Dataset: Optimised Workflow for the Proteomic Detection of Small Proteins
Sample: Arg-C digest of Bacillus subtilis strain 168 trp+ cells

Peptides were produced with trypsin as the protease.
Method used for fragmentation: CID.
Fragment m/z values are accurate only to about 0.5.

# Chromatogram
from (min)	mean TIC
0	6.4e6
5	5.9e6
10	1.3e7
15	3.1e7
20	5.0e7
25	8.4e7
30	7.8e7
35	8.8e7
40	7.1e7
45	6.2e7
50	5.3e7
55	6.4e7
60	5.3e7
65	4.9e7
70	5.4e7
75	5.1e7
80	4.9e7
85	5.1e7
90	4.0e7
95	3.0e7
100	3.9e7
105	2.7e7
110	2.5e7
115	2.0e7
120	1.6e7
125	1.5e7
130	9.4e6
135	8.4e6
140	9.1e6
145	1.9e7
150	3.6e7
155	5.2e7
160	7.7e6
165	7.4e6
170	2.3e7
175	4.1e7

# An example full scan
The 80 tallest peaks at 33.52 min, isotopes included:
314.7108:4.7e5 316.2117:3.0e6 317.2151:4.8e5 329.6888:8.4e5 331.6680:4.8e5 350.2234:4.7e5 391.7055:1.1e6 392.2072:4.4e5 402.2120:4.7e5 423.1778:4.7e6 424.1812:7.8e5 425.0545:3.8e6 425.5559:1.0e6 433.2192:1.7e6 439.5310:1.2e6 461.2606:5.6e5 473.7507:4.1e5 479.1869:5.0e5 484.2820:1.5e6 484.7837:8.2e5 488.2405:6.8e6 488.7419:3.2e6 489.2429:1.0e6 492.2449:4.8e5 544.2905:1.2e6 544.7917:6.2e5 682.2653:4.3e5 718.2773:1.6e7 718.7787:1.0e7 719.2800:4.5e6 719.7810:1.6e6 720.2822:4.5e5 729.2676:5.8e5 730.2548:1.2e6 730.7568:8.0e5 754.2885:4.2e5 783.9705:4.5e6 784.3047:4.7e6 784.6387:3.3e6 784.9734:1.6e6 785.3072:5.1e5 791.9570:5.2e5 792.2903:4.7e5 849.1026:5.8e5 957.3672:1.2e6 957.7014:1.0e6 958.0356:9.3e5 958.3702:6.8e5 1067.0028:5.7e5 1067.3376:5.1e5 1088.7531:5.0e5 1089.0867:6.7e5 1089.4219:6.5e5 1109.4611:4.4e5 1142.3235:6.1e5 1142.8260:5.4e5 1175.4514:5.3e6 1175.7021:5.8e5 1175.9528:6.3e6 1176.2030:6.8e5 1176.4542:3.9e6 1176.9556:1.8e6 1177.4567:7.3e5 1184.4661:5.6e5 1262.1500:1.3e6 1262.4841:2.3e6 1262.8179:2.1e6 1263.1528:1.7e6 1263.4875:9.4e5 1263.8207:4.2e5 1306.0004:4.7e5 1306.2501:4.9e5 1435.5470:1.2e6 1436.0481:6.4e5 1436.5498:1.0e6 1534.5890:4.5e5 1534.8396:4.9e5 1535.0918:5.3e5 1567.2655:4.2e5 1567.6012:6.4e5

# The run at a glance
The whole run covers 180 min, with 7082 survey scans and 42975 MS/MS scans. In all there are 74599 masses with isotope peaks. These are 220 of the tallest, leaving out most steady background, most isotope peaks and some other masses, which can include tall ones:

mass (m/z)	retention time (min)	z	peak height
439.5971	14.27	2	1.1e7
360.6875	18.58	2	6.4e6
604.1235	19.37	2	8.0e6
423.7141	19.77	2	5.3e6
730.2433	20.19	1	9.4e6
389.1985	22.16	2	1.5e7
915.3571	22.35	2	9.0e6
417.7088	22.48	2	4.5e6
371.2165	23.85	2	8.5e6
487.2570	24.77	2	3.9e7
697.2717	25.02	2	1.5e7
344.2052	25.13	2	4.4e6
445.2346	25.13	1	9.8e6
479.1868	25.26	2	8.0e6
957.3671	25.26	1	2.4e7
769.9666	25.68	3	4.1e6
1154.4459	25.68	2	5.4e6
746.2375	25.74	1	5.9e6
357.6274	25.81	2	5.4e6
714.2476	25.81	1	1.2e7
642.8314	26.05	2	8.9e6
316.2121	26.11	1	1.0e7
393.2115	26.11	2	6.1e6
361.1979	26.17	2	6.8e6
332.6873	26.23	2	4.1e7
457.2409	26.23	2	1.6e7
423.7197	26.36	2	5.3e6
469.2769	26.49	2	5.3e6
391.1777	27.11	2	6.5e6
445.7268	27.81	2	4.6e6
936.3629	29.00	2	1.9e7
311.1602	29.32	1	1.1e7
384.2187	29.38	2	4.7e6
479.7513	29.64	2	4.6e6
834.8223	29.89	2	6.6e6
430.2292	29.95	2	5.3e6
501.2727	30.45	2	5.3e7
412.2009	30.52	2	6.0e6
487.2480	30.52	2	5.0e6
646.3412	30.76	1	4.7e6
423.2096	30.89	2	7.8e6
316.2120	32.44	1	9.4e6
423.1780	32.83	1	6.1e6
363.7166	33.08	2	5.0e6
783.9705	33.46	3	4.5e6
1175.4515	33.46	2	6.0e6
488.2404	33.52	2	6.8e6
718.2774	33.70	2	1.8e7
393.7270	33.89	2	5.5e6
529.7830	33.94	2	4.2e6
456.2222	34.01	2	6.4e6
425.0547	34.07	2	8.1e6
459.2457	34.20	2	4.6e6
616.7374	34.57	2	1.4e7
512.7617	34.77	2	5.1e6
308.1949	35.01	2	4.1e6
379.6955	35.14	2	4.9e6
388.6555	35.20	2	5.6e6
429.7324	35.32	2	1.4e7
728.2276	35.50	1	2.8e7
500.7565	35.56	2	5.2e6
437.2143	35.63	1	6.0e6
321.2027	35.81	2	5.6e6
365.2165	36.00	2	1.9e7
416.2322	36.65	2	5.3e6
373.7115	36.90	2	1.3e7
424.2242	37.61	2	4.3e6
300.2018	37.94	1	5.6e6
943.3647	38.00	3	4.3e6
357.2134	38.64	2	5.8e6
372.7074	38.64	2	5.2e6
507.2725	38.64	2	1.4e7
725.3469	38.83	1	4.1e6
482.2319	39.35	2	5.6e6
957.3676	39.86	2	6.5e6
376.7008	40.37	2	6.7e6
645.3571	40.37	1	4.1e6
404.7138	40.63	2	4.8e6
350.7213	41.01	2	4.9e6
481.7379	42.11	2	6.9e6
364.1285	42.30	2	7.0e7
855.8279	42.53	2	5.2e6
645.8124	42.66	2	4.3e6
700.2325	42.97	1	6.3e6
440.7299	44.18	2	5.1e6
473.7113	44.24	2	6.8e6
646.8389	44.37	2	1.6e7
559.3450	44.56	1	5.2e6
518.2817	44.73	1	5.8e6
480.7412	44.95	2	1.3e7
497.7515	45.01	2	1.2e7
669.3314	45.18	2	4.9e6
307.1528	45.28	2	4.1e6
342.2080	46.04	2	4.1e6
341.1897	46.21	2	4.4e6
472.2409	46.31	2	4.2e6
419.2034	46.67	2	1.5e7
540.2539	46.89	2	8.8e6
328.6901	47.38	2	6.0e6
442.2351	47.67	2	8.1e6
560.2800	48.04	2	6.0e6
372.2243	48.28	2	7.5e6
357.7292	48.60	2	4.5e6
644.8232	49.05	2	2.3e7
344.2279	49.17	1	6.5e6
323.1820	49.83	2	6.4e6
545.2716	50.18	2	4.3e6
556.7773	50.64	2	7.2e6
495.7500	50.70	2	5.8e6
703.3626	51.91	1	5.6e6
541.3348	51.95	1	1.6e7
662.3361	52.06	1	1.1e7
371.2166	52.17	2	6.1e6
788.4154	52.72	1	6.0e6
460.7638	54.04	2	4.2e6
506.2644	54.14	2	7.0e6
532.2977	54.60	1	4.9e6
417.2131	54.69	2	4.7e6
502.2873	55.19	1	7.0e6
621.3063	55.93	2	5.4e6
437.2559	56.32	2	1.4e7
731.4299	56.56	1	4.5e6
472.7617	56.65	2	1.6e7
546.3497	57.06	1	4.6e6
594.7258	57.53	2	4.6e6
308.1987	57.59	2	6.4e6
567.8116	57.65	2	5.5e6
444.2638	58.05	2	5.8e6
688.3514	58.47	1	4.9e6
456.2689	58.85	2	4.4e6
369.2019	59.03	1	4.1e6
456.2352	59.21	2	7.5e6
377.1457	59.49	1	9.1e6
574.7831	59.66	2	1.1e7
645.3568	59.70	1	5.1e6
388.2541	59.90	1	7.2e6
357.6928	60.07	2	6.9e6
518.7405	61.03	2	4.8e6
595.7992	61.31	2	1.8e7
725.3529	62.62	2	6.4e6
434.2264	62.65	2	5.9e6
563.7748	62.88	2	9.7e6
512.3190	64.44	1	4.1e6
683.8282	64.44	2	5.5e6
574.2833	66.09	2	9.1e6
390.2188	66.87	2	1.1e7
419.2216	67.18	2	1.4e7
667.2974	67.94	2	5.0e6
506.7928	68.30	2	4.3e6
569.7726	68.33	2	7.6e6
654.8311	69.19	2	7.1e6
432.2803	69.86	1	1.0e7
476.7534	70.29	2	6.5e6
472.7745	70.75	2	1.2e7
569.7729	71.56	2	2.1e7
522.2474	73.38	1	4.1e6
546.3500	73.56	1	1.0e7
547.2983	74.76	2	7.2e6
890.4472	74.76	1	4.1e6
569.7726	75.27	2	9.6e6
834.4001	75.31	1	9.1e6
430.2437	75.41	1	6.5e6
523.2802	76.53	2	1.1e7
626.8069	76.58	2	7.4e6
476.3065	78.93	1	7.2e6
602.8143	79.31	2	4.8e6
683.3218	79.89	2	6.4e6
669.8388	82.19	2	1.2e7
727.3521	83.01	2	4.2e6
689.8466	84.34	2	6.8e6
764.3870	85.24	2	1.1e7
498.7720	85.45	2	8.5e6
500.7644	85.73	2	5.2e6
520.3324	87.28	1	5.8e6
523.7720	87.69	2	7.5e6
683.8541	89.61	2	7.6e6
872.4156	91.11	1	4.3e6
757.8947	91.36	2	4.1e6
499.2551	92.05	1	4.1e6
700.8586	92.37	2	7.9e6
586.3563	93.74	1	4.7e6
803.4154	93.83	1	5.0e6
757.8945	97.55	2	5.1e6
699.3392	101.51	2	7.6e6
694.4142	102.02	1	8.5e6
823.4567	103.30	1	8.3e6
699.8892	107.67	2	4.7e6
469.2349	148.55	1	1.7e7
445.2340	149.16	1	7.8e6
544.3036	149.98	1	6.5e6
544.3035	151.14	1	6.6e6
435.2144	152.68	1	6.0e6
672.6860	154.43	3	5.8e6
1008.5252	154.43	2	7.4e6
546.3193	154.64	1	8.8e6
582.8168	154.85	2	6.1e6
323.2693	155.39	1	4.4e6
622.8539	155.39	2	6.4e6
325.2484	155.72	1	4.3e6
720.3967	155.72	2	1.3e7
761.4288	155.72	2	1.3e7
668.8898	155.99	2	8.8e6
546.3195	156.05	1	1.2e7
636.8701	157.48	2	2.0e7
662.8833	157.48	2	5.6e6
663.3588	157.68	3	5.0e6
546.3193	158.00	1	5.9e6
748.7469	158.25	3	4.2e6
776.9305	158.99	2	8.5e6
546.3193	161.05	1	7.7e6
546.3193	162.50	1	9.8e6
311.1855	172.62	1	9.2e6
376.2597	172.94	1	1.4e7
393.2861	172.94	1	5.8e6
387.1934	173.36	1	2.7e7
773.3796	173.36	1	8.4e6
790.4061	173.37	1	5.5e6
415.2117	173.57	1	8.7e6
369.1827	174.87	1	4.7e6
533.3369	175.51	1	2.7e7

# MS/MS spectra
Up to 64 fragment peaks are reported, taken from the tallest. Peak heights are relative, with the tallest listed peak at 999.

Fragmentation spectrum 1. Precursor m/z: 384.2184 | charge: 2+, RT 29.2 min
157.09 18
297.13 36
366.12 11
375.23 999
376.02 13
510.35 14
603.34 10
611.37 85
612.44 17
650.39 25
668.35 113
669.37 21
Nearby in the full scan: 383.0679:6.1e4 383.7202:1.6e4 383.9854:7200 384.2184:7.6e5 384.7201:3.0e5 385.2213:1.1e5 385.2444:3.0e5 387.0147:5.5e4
Potential peptides:
1) VGTYTVK 99%
Assigned peaks: 375.23 = p-18^2; 668.35 = y_6; 611.37 = y_5; 297.13 = y_5-18^2; 650.39 = y_6-18; 669.37 = y_6 iso1; 157.09 = b_2; 612.44 = y_5 iso1; 603.34 = b_6-18

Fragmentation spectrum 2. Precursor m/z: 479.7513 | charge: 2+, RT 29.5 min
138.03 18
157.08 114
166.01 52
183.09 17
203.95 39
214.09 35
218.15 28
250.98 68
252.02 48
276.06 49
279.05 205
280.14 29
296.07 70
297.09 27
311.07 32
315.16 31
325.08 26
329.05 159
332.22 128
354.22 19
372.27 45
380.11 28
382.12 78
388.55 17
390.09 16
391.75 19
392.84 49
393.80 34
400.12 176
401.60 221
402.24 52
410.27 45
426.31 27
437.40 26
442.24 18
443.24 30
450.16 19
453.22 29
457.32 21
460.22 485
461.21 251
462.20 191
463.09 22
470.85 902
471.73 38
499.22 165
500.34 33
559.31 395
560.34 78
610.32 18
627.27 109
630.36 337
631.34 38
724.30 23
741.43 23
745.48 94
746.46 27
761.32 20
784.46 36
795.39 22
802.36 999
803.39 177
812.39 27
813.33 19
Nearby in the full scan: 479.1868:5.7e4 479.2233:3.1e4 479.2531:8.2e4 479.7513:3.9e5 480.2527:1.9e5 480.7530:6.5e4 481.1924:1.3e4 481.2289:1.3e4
Potential peptides:
1) GVGDAVQNAK 99%
Assigned peaks: 802.36 = y_8; 470.85 = p-18^2; 460.22 = y_4; 559.31 = y_5; 630.36 = y_6; 401.60 = y_8^2; 803.39 = y_8 iso1; 400.12 = b_5; 499.22 = b_6; 329.05 = b_4; 332.22 = y_3; 157.08 = b_2; 627.27 = b_7; 745.48 = y_7; 560.34 = y_5 iso1; 382.12 = b_5-18; 631.34 = y_6 iso1; 214.09 = b_3; 500.34 = b_6 iso1; 311.07 = b_4-18; 315.16 = y_3-17; 443.24 = y_4-17; 218.15 = y_2; 812.39 = b_9; 746.46 = y_7 iso1; 741.43 = b_8; 724.30 = b_8-17; 795.39 = b_9-17; 442.24 = y_4-18

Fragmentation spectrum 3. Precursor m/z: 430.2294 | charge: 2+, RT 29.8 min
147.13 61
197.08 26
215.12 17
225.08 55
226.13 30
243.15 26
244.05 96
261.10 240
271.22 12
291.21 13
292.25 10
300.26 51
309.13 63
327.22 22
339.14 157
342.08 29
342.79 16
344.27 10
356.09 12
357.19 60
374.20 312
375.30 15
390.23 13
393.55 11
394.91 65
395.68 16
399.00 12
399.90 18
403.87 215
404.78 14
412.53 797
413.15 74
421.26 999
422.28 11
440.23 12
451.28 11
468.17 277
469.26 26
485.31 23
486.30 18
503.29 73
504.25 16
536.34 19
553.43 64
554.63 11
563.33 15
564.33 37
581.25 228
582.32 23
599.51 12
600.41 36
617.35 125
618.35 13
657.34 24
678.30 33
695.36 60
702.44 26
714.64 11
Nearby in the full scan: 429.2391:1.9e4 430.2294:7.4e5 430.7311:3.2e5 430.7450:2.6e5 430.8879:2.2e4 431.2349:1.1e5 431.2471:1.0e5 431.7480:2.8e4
Potential peptides:
1) ELNEINK 99%
Assigned peaks: 421.26 = p-18^2; 374.20 = y_3; 468.17 = b_4-18; 261.10 = y_2; 581.25 = b_5-18; 339.14 = b_3-18; 617.35 = y_5; 244.05 = y_2-17; 503.29 = y_4; 309.13 = y_5^2; 147.13 = y_1; 695.36 = b_6-18; 225.08 = b_2-18; 485.31 = y_4-18; 504.25 = y_4 iso1; 375.30 = y_3 iso1; 618.35 = y_5 iso1

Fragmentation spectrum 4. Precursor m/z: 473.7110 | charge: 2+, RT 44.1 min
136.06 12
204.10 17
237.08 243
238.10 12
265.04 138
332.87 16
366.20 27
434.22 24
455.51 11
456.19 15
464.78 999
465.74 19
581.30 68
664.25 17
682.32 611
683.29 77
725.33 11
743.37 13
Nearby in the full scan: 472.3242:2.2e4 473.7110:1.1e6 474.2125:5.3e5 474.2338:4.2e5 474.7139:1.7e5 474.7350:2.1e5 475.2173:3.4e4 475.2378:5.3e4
Potential peptides:
1) TYTFDDGK 99%
Assigned peaks: 464.78 = p-18^2; 682.32 = y_6; 237.08 = a_2; 265.04 = b_2; 683.29 = y_6 iso1; 581.30 = y_5; 366.20 = b_3; 434.22 = y_4; 743.37 = b_6; 136.06 = Y immonium; 725.33 = b_6-18

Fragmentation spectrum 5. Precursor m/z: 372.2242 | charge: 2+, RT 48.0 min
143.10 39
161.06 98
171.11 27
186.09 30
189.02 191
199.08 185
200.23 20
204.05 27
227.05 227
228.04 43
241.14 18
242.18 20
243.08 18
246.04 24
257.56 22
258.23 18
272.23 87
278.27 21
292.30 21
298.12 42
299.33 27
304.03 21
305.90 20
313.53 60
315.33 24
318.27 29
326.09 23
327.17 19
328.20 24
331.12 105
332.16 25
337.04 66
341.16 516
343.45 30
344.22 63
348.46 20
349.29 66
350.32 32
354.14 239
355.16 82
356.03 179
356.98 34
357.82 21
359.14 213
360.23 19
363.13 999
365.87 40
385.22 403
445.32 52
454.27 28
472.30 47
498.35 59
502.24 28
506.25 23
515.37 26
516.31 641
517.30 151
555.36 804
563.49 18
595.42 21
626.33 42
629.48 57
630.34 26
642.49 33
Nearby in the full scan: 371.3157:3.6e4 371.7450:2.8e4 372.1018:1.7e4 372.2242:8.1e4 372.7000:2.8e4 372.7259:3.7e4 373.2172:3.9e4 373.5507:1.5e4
Potential peptides:
1) TSGILPR 98%
Assigned peaks: 363.13 = p-18^2; 555.36 = y_5; 341.16 = b_4-18; 385.22 = y_3; 359.14 = b_4; 189.02 = b_2; 161.06 = a_2; 272.23 = y_2; 498.35 = y_4; 472.30 = b_5; 642.49 = y_6; 454.27 = b_5-18; 171.11 = b_2-18; 246.04 = b_3; 360.23 = b_4 iso1

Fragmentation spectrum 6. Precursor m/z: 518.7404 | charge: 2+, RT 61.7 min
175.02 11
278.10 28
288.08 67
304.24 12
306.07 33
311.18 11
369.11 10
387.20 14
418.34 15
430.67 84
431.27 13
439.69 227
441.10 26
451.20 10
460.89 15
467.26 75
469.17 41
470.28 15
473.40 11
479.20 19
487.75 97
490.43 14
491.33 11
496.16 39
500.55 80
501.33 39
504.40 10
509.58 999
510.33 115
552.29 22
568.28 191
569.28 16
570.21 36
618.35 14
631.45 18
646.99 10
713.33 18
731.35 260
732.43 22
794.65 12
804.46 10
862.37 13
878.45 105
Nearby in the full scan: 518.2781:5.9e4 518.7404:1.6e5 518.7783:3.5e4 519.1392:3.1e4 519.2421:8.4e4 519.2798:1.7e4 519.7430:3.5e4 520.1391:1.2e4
Potential peptides:
1) GTFYTYER 99%
Assigned peaks: 509.58 = p-18^2; 731.35 = y_5; 439.69 = y_6^2; 568.28 = y_4; 878.45 = y_6; 430.67 = y_6-18^2; 467.26 = y_3; 288.08 = b_3-18; 469.17 = b_4; 570.21 = b_5; 306.07 = b_3; 278.10 = a_3; 552.29 = b_5-18; 732.43 = y_5 iso1; 569.28 = y_4 iso1; 470.28 = b_4 iso1

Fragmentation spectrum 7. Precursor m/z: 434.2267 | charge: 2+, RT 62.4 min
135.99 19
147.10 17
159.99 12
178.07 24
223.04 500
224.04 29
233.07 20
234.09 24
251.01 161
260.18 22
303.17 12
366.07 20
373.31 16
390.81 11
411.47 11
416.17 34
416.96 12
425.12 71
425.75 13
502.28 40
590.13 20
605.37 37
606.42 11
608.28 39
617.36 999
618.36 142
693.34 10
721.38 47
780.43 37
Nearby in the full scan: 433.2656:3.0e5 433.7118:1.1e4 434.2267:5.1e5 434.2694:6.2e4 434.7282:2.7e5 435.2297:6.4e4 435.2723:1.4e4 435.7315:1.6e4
Potential peptides:
1) SYDEIIK 99%
Assigned peaks: 617.36 = y_5; 223.04 = a_2; 251.01 = b_2; 618.36 = y_5 iso1; 721.38 = b_6; 502.28 = y_4; 608.28 = b_5; 780.43 = y_6; 234.09 = b_2-17; 260.18 = y_2; 366.07 = b_3; 590.13 = b_5-18; 233.07 = b_2-18; 147.10 = y_1; 373.31 = y_3

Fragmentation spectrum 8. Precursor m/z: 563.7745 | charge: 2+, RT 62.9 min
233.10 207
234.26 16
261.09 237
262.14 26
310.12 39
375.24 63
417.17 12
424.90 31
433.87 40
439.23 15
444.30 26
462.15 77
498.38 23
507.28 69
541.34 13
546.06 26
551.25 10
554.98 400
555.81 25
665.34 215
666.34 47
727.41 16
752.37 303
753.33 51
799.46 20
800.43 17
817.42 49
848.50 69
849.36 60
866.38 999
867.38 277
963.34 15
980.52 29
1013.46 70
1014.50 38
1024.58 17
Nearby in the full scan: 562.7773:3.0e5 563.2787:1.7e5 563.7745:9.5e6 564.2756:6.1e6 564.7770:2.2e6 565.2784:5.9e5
Potential peptides:
1) IFNSPEEYK 99%
Assigned peaks: 866.38 = y_7; 554.98 = p-18^2; 752.37 = y_6; 867.38 = y_7 iso1; 261.09 = b_2; 665.34 = y_5; 233.10 = a_2; 462.15 = b_4; 1013.46 = y_8; 507.28 = y_8^2; 848.50 = y_7-18; 375.24 = b_3; 753.33 = y_6 iso1; 817.42 = b_7; 666.34 = y_5 iso1; 433.87 = y_7^2; 310.12 = y_2; 1014.50 = y_8 iso1; 980.52 = b_8; 444.30 = b_4-18; 498.38 = y_8-18^2; 439.23 = y_3; 551.25 = y_4-17

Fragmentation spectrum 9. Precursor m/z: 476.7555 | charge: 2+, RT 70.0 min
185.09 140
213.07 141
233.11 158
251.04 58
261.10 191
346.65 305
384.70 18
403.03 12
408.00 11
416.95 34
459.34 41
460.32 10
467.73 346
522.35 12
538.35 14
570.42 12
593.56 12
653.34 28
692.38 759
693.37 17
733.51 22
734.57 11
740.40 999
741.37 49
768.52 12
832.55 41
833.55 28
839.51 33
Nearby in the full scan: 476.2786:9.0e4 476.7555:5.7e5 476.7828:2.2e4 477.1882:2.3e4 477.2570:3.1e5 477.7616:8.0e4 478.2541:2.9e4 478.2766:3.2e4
Potential peptides:
1) LVSDDYLK 90%
Assigned peaks: 740.40 = y_6; 467.73 = p-18^2; 261.10 = y_4-18^2 or y_4-17^2; 213.07 = b_2; 185.09 = a_2; 741.37 = y_6 iso1; 839.51 = y_7; 653.34 = y_5

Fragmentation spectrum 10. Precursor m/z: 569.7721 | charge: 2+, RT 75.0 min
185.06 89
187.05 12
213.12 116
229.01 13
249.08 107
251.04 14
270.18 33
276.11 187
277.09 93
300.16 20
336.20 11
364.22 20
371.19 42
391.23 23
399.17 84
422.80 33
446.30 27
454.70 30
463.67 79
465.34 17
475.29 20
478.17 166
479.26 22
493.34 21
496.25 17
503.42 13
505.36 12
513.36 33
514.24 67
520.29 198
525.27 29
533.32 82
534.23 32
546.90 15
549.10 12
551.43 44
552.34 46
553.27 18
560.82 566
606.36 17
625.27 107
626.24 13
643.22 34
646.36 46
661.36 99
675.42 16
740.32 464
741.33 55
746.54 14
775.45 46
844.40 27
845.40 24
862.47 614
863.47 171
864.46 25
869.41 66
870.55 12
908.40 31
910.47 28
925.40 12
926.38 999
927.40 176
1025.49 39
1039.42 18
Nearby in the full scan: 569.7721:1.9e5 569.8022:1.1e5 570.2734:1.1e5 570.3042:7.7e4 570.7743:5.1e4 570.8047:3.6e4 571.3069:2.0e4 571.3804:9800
Potential peptides:
1) VLGEDFSDTR 99%
Assigned peaks: 926.38 = y_8; 560.82 = p-18^2; 740.32 = y_6; 520.29 = y_9^2; 276.11 = y_2; 927.40 = y_8 iso1; 478.17 = y_4; 213.12 = b_2; 625.27 = y_5; 661.36 = b_6; 185.06 = a_2; 399.17 = b_4; 463.67 = y_8^2; 514.24 = b_5; 869.41 = y_7; 741.33 = y_6 iso1; 371.19 = a_4; 643.22 = b_6-18; 270.18 = b_3; 908.40 = y_8-18; 454.70 = y_8-18^2; 391.23 = y_3; 479.26 = y_4 iso1; 496.25 = b_5-18; 626.24 = y_5 iso1; 870.55 = y_7 iso1

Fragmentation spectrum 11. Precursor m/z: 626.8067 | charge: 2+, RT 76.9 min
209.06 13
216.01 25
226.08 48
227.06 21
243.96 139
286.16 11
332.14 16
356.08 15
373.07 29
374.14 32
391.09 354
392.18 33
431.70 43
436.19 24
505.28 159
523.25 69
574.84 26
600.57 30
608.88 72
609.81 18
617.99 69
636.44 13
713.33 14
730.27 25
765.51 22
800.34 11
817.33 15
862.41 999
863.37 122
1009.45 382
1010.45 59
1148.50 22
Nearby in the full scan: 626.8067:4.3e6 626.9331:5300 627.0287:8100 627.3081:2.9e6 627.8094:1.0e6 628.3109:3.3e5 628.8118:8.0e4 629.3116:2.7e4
Potential peptides:
1) NEFPEISTTSK 99%
Assigned peaks: 862.41 = y_8; 1009.45 = y_9; 391.09 = b_3; 505.28 = y_9^2 or y_5-18; 243.96 = b_2; 863.37 = y_8 iso1; 523.25 = y_5; 617.99 = p-18^2; 1010.45 = y_9 iso1; 226.08 = b_2-18; 431.70 = y_8^2; 392.18 = b_3 iso1; 373.07 = b_3-18; 730.27 = b_6; 436.19 = y_4; 765.51 = y_7; 817.33 = b_7; 713.33 = b_6-17; 800.34 = b_7-17

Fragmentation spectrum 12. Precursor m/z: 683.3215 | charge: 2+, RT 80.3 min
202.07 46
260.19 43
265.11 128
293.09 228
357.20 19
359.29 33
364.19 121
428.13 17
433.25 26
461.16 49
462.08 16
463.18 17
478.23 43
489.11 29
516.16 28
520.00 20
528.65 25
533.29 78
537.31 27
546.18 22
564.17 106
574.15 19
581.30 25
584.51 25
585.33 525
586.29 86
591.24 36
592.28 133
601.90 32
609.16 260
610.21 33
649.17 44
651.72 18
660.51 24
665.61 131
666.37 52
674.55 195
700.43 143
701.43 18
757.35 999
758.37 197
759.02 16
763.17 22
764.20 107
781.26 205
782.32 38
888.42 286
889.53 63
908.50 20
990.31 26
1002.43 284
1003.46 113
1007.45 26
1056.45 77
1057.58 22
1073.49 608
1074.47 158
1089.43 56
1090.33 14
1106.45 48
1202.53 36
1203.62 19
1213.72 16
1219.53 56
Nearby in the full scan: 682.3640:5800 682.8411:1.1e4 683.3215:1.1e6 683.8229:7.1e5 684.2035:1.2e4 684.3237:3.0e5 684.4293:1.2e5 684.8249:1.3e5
Potential peptides:
1) YEANMGDPEVLK 99%
Assigned peaks: 757.35 = y_7; 1073.49 = y_10; 585.33 = y_5; 888.42 = y_8; 1002.43 = y_9; 609.16 = b_5; 293.09 = b_2; 781.26 = b_7; 758.37 = y_7 iso1; 674.55 = p-18^2; 1074.47 = y_10 iso1; 700.43 = y_6; 592.28 = b_5-17; 265.11 = a_2; 364.19 = b_3; 1003.46 = y_9 iso1; 764.20 = b_7-17; 586.29 = y_5 iso1; 1056.45 = y_10-17; 889.53 = y_8 iso1; 1219.53 = b_11; 1089.43 = b_10-17; 461.16 = b_4-17; 1106.45 = b_10; 649.17 = b_6-17; 478.23 = b_4; 260.19 = y_2; 782.32 = b_7 iso1; 591.24 = b_5-18; 610.21 = b_5 iso1; 359.29 = y_3; 601.90 = y_11^2; 537.31 = y_10^2; 1007.45 = b_9; 990.31 = b_9-17; 581.30 = a_5; 1057.58 = y_10-17 iso1; 763.17 = b_7-18; 701.43 = y_6 iso1; 462.08 = b_4-17 iso1; 1090.33 = b_10-17 iso1

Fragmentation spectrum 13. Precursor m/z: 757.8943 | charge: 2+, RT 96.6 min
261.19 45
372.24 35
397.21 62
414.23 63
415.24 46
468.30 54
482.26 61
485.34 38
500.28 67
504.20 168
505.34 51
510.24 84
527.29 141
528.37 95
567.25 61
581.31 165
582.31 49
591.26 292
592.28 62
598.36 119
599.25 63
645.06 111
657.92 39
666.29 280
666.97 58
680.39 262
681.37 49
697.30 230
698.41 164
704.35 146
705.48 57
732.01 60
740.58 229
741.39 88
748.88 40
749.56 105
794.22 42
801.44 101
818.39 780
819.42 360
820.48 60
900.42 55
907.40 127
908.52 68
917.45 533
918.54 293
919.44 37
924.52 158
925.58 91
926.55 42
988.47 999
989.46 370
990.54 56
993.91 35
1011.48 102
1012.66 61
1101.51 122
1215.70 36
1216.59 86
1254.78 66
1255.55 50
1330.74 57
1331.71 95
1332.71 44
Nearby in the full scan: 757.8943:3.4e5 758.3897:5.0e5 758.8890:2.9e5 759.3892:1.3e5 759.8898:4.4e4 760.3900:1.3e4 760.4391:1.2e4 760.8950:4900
Potential peptides:
1) AIDNLAVNLSNENK 99%
Assigned peaks: 988.47 = y_9; 818.39 = y_7; 917.45 = y_8; 989.46 = y_9 iso1; 819.42 = y_7 iso1; 918.54 = y_8 iso1; 591.26 = y_5; 666.29 = y_12^2; 680.39 = b_7-17; 697.30 = b_7; 504.20 = y_4; 581.31 = b_6-17; 924.52 = b_9; 704.35 = y_6; 527.29 = b_5; 907.40 = b_9-17; 1101.51 = y_10; 598.36 = b_6; 1011.48 = b_10; 801.44 = y_7-17; 925.58 = b_9 iso1; 510.24 = b_5-17; 908.52 = b_9-17 iso1; 414.23 = b_4; 599.25 = b_6 iso1; 397.21 = b_4-17; 592.28 = y_5 iso1; 1012.66 = b_10 iso1; 705.48 = y_6 iso1; 1330.74 = y_12; 900.42 = y_8-17; 505.34 = y_4 iso1; 681.37 = b_7-17 iso1; 582.31 = b_6-17 iso1; 261.19 = y_2; 748.88 = p-18^2; 1215.70 = y_11; 372.24 = y_3-18

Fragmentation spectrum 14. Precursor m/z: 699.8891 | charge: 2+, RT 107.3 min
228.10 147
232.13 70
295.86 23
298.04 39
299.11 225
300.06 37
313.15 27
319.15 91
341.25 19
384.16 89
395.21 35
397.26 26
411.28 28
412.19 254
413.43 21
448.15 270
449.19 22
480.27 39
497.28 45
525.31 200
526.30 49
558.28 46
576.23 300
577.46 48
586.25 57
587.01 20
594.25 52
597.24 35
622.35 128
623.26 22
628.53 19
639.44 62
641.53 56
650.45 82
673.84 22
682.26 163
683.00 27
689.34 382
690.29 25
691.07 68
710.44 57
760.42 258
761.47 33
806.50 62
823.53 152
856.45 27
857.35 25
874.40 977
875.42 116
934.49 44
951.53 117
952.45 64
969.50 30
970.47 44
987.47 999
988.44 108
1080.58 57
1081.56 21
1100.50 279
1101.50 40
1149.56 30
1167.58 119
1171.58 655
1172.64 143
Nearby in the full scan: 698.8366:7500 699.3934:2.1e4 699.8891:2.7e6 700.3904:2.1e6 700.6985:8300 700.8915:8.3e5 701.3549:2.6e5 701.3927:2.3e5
Potential peptides:
1) VQAIINALQESGR 99%
Assigned peaks: 987.47 = y_9; 874.40 = y_8; 1171.58 = y_11; 689.34 = y_6; 576.23 = y_5; 1100.50 = y_10; 448.15 = y_4; 760.42 = y_7; 412.19 = b_4; 299.11 = b_3; 525.31 = b_5; 823.53 = b_8; 228.10 = b_2; 1172.64 = y_11 iso1; 622.35 = b_6-17; 1167.58 = b_11; 951.53 = b_9; 875.42 = y_8 iso1; 988.44 = y_9 iso1; 319.15 = y_3; 384.16 = a_4; 650.45 = y_12^2; 232.13 = y_2; 952.45 = b_9 iso1; 806.50 = b_8-17; 639.44 = b_6; 710.44 = b_7; 586.25 = y_11^2; 1080.58 = b_10; 526.30 = b_5 iso1; 558.28 = y_5-18; 497.28 = a_5; 970.47 = y_9-17; 934.49 = b_9-17; 1101.50 = y_10 iso1; 395.21 = b_4-17; 761.47 = y_7 iso1; 969.50 = y_9-18; 1149.56 = b_11-18; 856.45 = y_8-18; 690.29 = y_6 iso1; 449.19 = y_4 iso1; 623.26 = b_6-17 iso1; 1081.56 = b_10 iso1

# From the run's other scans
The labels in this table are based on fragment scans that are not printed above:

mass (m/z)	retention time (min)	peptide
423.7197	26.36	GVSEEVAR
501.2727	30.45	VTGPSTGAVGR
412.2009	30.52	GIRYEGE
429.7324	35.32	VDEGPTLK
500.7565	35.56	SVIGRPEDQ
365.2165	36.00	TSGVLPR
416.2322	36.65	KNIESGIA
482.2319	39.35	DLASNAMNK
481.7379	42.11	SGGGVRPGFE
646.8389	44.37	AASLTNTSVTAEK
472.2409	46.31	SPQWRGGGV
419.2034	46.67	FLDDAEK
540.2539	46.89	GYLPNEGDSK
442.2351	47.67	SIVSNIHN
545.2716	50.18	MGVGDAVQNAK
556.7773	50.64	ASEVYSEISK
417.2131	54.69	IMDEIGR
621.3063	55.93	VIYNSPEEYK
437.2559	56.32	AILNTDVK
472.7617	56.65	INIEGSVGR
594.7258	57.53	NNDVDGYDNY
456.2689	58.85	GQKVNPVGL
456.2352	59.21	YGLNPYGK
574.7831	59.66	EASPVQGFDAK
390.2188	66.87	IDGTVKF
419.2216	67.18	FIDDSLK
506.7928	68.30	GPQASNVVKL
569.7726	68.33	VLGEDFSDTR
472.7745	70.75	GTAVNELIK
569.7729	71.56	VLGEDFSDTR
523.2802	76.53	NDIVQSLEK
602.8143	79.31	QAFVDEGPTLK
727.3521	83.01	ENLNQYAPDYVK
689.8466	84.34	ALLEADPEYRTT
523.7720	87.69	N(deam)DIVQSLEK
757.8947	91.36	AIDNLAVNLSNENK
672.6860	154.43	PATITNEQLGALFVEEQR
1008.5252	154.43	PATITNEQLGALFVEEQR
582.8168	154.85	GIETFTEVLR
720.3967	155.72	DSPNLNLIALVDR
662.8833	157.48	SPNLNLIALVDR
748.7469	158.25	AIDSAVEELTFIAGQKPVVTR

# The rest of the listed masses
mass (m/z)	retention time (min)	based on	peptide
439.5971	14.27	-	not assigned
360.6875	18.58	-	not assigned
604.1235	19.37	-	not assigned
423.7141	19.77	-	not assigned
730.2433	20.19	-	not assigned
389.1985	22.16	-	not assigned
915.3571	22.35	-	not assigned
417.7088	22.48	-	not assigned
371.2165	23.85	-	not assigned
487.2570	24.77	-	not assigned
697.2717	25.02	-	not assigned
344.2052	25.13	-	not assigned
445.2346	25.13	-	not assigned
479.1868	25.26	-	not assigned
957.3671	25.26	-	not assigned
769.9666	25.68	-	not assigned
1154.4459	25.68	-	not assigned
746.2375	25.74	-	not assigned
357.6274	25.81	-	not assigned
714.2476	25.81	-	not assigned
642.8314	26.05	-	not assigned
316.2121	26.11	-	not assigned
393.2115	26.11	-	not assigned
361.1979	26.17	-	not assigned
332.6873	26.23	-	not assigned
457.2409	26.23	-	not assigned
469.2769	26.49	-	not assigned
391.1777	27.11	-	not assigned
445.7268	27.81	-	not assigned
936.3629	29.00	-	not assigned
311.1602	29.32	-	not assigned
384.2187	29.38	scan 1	VGTYTVK
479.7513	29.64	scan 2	GVGDAVQNAK
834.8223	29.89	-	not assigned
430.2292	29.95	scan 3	ELNEINK
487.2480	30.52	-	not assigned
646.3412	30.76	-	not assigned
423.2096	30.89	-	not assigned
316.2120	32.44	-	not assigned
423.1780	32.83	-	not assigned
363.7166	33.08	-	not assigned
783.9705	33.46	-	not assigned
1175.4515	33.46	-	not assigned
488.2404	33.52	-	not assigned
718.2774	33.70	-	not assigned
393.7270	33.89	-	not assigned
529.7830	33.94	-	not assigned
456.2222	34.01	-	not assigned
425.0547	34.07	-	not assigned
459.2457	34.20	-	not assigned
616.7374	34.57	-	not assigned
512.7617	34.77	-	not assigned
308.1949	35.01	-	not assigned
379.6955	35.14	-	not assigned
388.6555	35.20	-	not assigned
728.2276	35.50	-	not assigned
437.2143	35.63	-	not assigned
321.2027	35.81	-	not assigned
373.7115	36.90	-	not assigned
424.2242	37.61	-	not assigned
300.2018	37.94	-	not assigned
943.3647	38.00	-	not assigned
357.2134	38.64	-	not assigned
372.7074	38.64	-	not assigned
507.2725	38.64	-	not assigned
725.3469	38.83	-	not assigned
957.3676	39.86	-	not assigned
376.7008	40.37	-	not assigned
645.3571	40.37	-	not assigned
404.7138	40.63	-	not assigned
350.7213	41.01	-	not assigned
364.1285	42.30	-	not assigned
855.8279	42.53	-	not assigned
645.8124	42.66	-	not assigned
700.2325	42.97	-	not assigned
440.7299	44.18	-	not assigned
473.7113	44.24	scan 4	TYTFDDGK
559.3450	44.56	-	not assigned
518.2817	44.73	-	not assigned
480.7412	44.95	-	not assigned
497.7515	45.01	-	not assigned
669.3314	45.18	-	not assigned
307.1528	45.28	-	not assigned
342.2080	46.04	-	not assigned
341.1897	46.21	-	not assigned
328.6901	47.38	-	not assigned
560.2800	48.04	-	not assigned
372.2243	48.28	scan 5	TSGILPR
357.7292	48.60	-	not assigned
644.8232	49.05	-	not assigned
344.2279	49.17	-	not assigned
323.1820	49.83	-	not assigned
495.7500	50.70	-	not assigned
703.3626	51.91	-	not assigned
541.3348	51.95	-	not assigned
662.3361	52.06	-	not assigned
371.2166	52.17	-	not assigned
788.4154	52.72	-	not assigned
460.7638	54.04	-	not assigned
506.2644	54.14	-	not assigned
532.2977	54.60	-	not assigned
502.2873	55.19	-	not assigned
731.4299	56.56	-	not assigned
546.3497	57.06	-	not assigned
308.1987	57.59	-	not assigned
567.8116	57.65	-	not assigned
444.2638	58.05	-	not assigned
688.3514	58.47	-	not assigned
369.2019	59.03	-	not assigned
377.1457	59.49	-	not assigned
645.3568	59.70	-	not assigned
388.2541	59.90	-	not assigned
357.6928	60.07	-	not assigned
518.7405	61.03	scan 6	GTFYTYER
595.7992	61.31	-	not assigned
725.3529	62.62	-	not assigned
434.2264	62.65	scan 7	SYDEIIK
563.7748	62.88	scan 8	IFNSPEEYK
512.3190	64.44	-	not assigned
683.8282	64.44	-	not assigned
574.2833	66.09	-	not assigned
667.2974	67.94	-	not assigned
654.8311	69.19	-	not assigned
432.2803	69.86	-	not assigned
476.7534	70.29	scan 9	LVSDDYLK
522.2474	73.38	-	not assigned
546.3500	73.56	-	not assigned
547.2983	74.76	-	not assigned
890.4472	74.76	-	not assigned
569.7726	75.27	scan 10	VLGEDFSDTR
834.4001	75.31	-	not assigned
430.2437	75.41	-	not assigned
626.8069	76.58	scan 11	NEFPEISTTSK
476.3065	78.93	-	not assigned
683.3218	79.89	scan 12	YEANMGDPEVLK
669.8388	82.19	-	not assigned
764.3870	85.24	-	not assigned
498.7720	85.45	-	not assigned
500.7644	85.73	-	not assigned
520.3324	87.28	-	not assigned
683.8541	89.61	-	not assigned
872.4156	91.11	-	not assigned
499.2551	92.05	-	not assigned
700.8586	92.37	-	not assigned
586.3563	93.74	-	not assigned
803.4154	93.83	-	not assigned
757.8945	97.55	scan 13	AIDNLAVNLSNENK
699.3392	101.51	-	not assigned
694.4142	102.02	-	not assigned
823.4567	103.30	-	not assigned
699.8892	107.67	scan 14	VQAIINALQESGR
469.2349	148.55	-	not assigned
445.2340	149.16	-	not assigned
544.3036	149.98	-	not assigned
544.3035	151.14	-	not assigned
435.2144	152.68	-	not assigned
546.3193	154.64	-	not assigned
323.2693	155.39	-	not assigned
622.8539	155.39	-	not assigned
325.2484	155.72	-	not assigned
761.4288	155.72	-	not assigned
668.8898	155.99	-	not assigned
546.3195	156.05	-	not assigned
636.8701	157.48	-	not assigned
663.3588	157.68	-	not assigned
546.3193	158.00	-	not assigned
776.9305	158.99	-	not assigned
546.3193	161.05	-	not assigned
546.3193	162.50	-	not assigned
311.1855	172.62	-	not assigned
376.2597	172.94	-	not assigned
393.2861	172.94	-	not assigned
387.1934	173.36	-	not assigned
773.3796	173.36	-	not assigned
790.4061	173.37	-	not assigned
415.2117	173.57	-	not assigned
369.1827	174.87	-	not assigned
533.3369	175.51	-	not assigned